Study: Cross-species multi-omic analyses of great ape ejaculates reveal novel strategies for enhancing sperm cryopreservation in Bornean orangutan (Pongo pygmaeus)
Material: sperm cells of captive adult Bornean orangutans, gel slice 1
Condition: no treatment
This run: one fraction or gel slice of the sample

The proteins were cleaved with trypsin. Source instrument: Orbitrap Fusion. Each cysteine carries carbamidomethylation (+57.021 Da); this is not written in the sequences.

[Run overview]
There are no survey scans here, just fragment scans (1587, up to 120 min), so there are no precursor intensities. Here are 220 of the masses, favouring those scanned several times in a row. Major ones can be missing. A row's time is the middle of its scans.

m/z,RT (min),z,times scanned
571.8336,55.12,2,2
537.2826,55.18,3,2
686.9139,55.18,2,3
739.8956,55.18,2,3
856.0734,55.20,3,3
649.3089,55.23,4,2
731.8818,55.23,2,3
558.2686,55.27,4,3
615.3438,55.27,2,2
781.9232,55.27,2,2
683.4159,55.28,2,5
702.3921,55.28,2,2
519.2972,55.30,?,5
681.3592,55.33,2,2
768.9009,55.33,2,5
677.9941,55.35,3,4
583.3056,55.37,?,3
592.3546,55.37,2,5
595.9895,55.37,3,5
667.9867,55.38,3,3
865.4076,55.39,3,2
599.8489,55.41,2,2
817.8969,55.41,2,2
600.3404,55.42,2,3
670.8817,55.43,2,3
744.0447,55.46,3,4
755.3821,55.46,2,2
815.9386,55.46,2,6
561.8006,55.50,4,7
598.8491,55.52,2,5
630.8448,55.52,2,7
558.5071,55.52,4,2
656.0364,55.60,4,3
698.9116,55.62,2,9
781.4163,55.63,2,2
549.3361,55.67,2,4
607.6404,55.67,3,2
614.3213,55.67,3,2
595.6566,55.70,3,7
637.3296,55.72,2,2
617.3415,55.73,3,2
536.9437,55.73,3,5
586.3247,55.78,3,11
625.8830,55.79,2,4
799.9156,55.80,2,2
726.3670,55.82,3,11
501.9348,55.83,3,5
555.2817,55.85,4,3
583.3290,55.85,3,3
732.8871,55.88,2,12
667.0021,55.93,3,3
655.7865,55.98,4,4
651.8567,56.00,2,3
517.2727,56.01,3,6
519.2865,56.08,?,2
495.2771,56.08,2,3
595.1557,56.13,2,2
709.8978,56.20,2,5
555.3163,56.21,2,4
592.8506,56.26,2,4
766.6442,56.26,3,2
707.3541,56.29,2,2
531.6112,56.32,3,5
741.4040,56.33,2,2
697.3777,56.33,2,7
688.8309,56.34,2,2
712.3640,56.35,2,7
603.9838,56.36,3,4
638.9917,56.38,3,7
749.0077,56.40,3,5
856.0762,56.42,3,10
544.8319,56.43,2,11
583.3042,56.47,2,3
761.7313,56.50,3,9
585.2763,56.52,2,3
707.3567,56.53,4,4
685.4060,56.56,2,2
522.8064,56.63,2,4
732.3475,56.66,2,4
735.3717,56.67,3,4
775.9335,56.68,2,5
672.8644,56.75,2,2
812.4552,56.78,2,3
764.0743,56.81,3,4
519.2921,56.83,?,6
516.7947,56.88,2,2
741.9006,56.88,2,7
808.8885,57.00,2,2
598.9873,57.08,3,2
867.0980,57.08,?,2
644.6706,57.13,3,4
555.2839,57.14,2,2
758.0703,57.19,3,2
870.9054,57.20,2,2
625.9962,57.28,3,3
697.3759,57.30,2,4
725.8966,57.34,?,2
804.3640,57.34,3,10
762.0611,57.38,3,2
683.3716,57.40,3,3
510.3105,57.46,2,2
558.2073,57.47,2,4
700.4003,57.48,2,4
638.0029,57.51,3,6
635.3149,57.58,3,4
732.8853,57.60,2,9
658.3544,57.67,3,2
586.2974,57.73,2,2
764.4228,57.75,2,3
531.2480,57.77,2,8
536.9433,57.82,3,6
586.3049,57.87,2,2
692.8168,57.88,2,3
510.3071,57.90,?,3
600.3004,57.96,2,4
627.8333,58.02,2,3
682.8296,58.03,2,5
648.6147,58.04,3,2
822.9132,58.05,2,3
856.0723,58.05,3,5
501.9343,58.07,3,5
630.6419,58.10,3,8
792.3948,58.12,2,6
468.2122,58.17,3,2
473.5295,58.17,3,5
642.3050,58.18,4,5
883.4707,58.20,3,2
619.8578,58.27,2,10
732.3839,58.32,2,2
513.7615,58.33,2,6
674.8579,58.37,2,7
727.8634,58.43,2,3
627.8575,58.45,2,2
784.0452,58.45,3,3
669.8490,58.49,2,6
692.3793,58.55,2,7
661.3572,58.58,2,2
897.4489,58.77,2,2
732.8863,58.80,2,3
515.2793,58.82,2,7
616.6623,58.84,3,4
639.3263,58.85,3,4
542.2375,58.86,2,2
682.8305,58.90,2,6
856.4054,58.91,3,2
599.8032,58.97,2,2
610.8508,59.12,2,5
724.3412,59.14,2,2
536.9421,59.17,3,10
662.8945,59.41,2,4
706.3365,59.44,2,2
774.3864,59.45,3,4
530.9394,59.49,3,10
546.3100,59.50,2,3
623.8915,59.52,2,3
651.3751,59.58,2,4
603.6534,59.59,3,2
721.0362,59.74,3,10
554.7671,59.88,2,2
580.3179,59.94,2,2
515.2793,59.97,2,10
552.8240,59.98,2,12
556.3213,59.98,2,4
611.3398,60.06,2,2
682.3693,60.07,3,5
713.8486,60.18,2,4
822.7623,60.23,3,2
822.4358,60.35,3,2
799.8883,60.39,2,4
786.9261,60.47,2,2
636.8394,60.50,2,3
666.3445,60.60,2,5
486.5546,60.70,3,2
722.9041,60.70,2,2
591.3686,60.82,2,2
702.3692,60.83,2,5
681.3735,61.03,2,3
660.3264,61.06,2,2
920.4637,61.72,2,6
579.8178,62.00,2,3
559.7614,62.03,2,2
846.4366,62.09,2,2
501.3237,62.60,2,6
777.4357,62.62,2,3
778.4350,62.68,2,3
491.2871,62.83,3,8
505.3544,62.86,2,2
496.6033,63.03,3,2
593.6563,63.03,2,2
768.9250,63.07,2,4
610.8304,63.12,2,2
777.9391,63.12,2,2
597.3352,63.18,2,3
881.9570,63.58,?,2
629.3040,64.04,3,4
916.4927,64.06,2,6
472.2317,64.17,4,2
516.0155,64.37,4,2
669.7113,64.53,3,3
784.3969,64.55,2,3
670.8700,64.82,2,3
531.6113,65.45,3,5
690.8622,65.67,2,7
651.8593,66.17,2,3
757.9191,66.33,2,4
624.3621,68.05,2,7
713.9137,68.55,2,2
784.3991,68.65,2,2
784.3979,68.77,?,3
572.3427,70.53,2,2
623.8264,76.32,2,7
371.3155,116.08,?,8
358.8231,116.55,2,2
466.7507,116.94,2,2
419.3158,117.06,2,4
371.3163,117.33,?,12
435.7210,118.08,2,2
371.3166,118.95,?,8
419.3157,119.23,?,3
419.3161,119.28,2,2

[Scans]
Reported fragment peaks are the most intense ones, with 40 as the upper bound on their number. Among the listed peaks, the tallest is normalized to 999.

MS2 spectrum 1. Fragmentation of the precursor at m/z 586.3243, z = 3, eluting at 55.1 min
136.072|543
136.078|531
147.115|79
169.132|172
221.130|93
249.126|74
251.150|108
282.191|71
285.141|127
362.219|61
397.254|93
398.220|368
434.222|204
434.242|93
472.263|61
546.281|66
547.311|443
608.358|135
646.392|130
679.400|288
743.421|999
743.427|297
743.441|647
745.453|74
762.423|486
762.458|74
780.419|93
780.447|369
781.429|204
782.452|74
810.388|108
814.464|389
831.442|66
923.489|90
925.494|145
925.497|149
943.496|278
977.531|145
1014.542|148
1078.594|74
Best match: IHFPLATYAPVISAEK (confidence 0.99)
Protein: Tubulin alpha chain (LOC129143398, A0A2I3RDC8, Pan troglodytes) (or a close relative)
Ion assignments:
136.078 immonium Y
147.115 y1
251.150 b2
398.220 b3
434.222 y4
472.263 b8^2
547.311 y5
608.358 b5
679.400 b6
743.427 y7
762.423 b7-H2O
780.447 b7
814.464 y8
925.494 b8-H2O
943.496 b8
977.531 y9
1014.542 b9
1078.594 y10

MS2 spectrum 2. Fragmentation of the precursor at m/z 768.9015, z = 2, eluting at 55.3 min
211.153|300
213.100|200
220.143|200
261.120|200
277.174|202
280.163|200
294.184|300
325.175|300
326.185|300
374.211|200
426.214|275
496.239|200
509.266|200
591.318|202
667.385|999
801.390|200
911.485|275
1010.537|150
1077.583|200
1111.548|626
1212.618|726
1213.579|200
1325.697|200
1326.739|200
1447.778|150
Best match: NPLTTVEDPYLFK (confidence 0.99)
Protein: Leucine rich repeat containing 37, member A2 (LRRC37A2, K7CQL0, Pan troglodytes)
Ion assignments:
294.184 y2
374.211 int(PYL)
509.266 b5-H2O
667.385 y5
1010.537 y8
1111.548 y9
1212.618 y10
1325.697 y11

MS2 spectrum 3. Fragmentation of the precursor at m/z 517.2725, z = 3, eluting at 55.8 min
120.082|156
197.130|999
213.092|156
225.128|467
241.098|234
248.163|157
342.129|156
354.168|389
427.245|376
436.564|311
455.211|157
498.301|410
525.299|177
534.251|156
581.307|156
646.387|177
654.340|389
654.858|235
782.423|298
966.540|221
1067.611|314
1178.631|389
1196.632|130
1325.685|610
Best match: [Gln->pyro-Glu]-QIEETLAHFHLTK (confidence 0.99)
Protein: hexokinase (HK1, H2Q206, Pan troglodytes)
Ion assignments:
120.082 immonium F
197.130 a2
248.163 y2
354.168 b3
427.245 y7^2
498.301 y4
525.299 y9-H2O^2
654.340 y11-H2O^2
782.423 y6
966.540 y8
1067.611 y9
1178.631 y10-H2O
1196.632 y10
1325.685 y11

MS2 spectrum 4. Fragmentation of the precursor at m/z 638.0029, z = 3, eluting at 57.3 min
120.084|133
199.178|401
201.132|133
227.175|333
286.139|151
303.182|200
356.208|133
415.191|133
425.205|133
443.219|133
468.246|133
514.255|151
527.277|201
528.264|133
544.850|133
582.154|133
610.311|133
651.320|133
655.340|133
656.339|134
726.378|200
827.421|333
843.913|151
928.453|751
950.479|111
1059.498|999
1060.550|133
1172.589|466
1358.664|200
Best match: IIEVVDAIMTTAQSHQR (confidence 0.99)
Protein: ATP-dependent 6-phosphofructokinase (PFKP, A0A2I3TQE1, Pan troglodytes)
Ion assignments:
199.178 a2
227.175 b2
303.182 y2
443.219 int(EVVD)
527.277 y4
655.340 y5
726.378 y6
827.421 y7
928.453 y8
1059.498 y9
1172.589 y10
1358.664 y12

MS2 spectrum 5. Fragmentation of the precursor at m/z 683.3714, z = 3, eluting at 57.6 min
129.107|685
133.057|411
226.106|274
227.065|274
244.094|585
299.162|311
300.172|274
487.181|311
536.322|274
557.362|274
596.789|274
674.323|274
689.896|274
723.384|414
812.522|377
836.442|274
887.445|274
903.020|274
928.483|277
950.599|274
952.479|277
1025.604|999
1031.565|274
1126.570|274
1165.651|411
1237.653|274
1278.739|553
Best match: DQENLAVITDHGVVPLLSK (confidence 0.90)
Protein: Outer dynein arm-docking complex subunit 2 (ODAD2, H2R7R5, Pan troglodytes)
Ion assignments:
227.065 b2-NH3
244.094 b2
487.181 b4
557.362 y5
812.522 y8
903.020 y17^2
1165.651 y11
1278.739 y12

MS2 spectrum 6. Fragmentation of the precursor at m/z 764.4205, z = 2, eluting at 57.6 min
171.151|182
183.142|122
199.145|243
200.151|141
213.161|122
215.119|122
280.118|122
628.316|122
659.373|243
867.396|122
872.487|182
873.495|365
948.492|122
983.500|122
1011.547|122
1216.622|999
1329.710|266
Best match: VVISEQNVEELLR (confidence 0.90)
Protein: Calicin (CCIN, H2R6P2, Pan troglodytes)
Ion assignments:
171.151 a2
199.145 b2
213.161 int(VI)
659.373 y5
872.487 y7
1216.622 y10
1329.710 y11

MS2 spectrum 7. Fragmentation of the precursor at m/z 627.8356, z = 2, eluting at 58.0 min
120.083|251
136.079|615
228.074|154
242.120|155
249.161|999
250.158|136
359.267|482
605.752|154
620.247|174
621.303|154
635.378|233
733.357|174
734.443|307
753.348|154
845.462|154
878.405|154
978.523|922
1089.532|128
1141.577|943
Best match: IYDEVFELVK (confidence 0.99)
Protein: Dynein axonemal heavy chain 17 (DNAH17, A0A2I3TJ66, Pan troglodytes)
Ion assignments:
120.083 immonium F
249.161 a2
359.267 y3
635.378 y5
734.443 y6
845.462 y7-H2O
878.405 b7-H2O
978.523 y8
1141.577 y9

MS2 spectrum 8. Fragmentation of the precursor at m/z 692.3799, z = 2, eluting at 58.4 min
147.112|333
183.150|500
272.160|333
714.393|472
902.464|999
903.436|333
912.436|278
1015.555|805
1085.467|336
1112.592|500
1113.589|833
Best match: TGLPLSTYFSAVK (confidence 0.90)
Protein: glycerol kinase (GK, A0A2I3SSJ2, Pan troglodytes)
Ion assignments:
147.112 y1
272.160 b3
714.393 y6
902.464 y8
1015.555 y9
1112.592 y10

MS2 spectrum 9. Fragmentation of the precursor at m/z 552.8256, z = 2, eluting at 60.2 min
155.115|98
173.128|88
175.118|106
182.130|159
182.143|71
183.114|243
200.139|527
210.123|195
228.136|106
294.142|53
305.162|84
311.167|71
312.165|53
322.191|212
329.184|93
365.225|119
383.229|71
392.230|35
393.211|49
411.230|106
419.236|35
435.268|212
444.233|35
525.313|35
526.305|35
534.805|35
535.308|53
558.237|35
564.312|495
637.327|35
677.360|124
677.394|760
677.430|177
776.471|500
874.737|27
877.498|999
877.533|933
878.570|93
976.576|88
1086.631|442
Best match: QVTVLELFR (confidence 0.99)
Protein: SLC2A14 isoform 1 (SLC2A14, A0A6D2XK11, Pan troglodytes)
Ion assignments:
175.118 y1
200.139 a2
210.123 b2-H2O
228.136 b2
305.162 y2-NH3
311.167 b3-H2O
322.191 y2
329.184 b3
411.230 b4-NH3
435.268 y3
564.312 y4
677.394 y5
776.471 y6
877.498 y7
976.576 y8

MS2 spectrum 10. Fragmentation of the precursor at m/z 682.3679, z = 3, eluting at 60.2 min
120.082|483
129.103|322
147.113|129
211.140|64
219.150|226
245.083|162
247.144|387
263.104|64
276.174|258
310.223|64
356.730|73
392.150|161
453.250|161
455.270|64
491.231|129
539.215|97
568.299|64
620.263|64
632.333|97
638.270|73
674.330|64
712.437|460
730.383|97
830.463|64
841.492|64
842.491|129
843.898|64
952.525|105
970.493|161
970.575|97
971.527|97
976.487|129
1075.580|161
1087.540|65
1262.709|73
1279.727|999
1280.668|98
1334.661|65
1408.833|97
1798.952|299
Best match: VFDEFKPLVEEPQNLIK (confidence 0.90)
Protein: Albumin (ALB, P02768, Homo sapiens), a common contaminant
Ion assignments:
120.082 immonium F
129.103 y1-H2O
147.113 y1
219.150 a2
247.144 b2
263.104 int(FD)
539.215 int(FDEF)
568.299 int(PLVEE)
620.263 b5-H2O
712.437 y6
841.492 y7
952.525 y8-H2O
1075.580 b9
1262.709 y11-NH3
1279.727 y11
1798.952 y15

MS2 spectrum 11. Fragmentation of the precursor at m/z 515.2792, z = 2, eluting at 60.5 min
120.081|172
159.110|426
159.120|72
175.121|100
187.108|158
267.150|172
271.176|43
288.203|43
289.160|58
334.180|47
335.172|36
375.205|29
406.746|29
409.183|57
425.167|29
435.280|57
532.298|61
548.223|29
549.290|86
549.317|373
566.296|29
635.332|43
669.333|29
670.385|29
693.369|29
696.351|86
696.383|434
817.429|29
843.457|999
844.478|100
Best match: SVFFNFIR (confidence 0.99)
Protein: AKAP3 isoform 1 (AKAP3, A0A6D2XEQ1, Pan troglodytes)
Ion assignments:
120.081 immonium F
159.110 a2
175.121 y1
187.108 b2
271.176 y2-NH3
288.203 y2
334.180 b3
375.205 int(NFI)
435.280 y3
532.298 y4-NH3
549.317 y4
696.383 y5
843.457 y6

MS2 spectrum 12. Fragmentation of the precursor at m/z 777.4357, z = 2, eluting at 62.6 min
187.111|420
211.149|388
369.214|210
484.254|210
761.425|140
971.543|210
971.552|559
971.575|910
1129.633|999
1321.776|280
Best match: DVPLGTPLCIIVEK (confidence 0.60) or none of these (confidence 0.40)
Protein: Acetyltransferase component of pyruvate dehydrogenase complex (DLAT, K7CCG1, Pan troglodytes), if the peptide is right
Ion assignments:
187.111 a2
369.214 int(PLGT)
761.425 y6
971.552 y8
1129.633 y10
1321.776 y12-H2O

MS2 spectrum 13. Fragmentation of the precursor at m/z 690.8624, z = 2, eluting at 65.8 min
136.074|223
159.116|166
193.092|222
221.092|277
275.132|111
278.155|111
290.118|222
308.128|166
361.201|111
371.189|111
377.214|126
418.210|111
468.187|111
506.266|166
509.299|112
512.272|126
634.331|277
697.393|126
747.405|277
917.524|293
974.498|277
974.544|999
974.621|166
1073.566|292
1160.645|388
Best match: GYSVGGLLQEVMK (confidence 0.99)
Protein: AKAP4 isoform 1 (CK820_G0047716, A0A2J8JH75, Pan troglodytes)
Ion assignments:
136.074 immonium Y
221.092 b2
278.155 y2
290.118 b3-H2O
308.128 b3
506.266 y4
634.331 b7
747.405 b8
917.524 y8
974.544 y9
1160.645 y11

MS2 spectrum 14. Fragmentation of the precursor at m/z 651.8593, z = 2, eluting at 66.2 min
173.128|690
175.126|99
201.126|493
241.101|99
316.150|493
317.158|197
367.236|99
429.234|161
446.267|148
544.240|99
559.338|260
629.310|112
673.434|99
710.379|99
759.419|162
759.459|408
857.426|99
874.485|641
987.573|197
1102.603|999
Best match: SLDLDSIIAEVK (confidence 0.99)
Protein: Keratin, type II cytoskeletal 1 (KRT1, A5A6M6, Pan troglodytes) (or a close relative)
Ion assignments:
173.128 a2
201.126 b2
316.150 b3
429.234 b4
446.267 y4
559.338 y5
759.459 y7
874.485 y8
987.573 y9
1102.603 y10

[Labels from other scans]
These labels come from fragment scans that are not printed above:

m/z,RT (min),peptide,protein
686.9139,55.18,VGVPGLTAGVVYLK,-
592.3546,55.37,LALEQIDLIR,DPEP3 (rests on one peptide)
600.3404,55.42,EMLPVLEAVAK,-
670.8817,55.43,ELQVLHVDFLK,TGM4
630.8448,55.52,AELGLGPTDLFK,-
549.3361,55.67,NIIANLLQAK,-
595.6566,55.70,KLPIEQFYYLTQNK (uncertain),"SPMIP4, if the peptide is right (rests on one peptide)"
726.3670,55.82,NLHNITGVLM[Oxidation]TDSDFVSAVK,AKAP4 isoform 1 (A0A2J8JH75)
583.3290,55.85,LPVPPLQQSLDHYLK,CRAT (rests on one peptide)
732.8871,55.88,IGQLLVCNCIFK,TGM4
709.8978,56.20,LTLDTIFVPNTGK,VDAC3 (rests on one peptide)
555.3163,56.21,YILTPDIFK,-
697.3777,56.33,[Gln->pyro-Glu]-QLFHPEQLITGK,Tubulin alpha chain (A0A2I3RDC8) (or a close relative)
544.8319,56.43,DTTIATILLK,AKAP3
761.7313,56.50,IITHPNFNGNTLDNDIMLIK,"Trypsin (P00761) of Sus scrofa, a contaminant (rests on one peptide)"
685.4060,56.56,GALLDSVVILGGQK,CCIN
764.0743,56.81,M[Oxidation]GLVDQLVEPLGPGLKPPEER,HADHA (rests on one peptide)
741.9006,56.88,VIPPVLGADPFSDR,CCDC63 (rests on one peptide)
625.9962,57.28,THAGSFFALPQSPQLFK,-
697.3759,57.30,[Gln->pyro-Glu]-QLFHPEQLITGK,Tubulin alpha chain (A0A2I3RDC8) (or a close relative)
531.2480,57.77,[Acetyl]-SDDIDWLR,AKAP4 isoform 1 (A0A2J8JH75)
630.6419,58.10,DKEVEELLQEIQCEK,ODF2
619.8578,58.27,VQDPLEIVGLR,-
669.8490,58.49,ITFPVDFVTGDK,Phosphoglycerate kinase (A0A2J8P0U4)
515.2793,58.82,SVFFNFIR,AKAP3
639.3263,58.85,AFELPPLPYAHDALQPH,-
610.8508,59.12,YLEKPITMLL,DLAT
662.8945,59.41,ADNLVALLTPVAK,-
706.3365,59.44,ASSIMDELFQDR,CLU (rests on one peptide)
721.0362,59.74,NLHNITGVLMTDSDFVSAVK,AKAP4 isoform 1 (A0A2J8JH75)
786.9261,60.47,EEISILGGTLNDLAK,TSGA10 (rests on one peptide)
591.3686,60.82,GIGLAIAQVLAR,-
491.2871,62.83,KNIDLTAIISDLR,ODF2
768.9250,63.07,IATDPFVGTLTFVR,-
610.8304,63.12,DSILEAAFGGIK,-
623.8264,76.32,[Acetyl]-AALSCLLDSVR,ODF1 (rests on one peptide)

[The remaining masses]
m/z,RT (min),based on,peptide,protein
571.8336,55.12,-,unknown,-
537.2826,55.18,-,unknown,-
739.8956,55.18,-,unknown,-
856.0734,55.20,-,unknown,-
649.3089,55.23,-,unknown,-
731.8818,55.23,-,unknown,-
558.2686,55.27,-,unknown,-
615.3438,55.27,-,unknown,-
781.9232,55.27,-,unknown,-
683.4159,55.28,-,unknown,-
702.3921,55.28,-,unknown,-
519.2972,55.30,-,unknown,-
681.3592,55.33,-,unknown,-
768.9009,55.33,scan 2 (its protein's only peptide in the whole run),NPLTTVEDPYLFK,LRRC37A2 (rests on one peptide)
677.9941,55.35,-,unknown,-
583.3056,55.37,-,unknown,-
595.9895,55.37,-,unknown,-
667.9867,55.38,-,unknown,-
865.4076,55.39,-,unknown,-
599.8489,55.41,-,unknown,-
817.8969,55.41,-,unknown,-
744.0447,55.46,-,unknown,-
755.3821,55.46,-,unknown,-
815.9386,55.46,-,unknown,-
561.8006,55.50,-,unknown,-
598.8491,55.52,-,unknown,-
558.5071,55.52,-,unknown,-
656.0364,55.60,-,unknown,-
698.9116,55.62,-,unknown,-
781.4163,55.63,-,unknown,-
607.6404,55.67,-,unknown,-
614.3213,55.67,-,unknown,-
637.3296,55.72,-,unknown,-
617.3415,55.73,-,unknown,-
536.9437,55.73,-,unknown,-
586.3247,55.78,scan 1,IHFPLATYAPVISAEK,Tubulin alpha chain (A0A2I3RDC8) (or a close relative)
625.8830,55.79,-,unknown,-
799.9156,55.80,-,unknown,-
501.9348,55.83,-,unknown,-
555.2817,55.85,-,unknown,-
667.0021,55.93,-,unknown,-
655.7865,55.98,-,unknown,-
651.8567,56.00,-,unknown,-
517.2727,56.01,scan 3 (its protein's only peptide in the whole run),[Gln->pyro-Glu]-QIEETLAHFHLTK,HK1 (rests on one peptide)
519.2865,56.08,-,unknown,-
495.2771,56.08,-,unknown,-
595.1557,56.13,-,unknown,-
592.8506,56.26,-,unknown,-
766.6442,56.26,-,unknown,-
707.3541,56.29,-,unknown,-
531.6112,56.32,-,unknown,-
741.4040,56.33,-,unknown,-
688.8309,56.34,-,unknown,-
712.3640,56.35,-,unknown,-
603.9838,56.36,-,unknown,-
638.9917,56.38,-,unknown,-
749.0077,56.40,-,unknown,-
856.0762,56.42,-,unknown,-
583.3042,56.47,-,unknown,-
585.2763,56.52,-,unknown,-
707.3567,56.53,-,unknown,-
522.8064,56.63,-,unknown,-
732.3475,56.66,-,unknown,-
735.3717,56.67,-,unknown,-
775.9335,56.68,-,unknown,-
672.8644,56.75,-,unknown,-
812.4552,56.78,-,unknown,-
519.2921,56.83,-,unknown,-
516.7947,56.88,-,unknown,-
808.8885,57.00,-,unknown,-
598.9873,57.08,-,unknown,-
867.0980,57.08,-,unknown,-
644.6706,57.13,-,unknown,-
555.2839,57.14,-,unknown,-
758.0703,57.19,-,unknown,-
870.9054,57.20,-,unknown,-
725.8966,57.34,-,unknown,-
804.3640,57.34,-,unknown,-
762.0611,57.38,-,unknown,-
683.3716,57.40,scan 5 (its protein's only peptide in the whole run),DQENLAVITDHGVVPLLSK,ODAD2 (rests on one peptide)
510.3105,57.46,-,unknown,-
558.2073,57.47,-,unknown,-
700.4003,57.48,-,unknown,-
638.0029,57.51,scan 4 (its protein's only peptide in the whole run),IIEVVDAIMTTAQSHQR,PFKP (rests on one peptide)
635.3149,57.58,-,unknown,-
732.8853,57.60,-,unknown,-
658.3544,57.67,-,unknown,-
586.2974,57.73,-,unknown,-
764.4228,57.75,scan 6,VVISEQNVEELLR,CCIN
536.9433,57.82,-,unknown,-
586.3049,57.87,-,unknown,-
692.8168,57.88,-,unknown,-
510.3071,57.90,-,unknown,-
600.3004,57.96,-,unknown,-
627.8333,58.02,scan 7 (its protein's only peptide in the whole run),IYDEVFELVK,DNAH17 (rests on one peptide)
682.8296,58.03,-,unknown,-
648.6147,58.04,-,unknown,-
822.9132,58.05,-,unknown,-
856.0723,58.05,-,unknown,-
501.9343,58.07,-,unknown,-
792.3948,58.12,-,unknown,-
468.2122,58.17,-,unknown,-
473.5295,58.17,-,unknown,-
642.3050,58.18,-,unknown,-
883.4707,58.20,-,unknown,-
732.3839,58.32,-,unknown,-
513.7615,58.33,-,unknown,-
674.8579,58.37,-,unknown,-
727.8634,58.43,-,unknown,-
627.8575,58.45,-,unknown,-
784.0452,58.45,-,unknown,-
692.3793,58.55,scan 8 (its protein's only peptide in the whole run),TGLPLSTYFSAVK,glycerol kinase (A0A2I3SSJ2) (rests on one peptide)
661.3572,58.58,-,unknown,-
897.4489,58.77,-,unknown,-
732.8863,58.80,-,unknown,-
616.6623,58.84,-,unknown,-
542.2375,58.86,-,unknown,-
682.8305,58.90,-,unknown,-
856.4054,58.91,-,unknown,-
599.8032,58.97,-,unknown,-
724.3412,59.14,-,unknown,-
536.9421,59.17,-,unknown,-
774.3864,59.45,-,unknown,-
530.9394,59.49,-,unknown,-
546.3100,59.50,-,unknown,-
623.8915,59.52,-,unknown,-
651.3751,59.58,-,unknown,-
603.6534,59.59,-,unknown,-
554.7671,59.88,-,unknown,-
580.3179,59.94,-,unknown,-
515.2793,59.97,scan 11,SVFFNFIR,AKAP3
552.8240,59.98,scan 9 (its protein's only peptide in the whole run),QVTVLELFR,SLC2A14 (rests on one peptide)
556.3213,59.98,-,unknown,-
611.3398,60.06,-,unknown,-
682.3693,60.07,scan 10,VFDEFKPLVEEPQNLIK,"ALB of Homo sapiens, a contaminant"
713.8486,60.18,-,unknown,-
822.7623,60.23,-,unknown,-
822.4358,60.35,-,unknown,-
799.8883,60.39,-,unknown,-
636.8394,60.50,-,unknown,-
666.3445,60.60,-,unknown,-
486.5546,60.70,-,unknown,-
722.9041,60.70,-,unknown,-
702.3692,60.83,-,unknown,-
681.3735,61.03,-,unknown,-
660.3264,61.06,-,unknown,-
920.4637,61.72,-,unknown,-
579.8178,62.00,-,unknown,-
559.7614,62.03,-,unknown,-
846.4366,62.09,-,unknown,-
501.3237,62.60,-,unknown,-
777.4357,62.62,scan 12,DVPLGTPLCIIVEK (uncertain),"DLAT, if the peptide is right"
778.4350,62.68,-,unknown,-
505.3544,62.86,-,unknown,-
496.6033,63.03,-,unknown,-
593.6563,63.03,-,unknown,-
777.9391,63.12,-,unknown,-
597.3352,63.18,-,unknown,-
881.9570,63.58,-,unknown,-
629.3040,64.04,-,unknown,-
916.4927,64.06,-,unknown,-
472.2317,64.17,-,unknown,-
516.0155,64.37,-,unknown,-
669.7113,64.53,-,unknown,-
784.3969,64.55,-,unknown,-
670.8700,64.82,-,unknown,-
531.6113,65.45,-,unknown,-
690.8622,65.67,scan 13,GYSVGGLLQEVMK,AKAP4 isoform 1 (A0A2J8JH75)
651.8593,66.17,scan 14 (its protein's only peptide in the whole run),SLDLDSIIAEVK,KRT1 (or a close relative) (rests on one peptide)
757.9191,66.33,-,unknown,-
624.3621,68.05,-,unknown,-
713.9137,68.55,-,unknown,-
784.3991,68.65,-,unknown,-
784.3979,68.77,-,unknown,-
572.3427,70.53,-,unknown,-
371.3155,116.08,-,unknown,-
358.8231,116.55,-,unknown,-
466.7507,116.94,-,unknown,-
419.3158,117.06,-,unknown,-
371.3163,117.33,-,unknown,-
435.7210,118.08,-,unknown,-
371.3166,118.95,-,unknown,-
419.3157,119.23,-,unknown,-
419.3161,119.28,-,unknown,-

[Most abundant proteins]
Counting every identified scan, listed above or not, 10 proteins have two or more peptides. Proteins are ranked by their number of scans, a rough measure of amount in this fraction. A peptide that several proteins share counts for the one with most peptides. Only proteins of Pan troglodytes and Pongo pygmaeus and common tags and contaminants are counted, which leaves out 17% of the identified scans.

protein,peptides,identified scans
"AKAP3 isoform 1 (AKAP3, A0A6D2XEQ1, Pan troglodytes)",2,27
"AKAP4 isoform 1 (CK820_G0047716, A0A2J8JH75, Pan troglodytes)",3,26
"Tubulin alpha chain (LOC129143398, A0A2I3RDC8, Pan troglodytes)",3,16
"Outer dense fiber protein 2 (ODF2, A0A6D2W3W4, Pan troglodytes)",2,14
"Heat shock protein HSP 90-alpha (HSP90AA1, A5A6K9, Pan troglodytes)",3,7
"Phosphoglycerate kinase (CK820_G0007374, A0A2J8P0U4, Pan troglodytes)",2,6
"Protein-glutamine gamma-glutamyltransferase 4 (TGM4, Q3I1X4, Pongo pygmaeus)",3,5
"Albumin (ALB, P02768, Homo sapiens), a common contaminant",2,4
"Acetyltransferase component of pyruvate dehydrogenase complex (DLAT, K7CCG1, Pan troglodytes)",2,4
"Calicin (CCIN, H2R6P2, Pan troglodytes)",2,3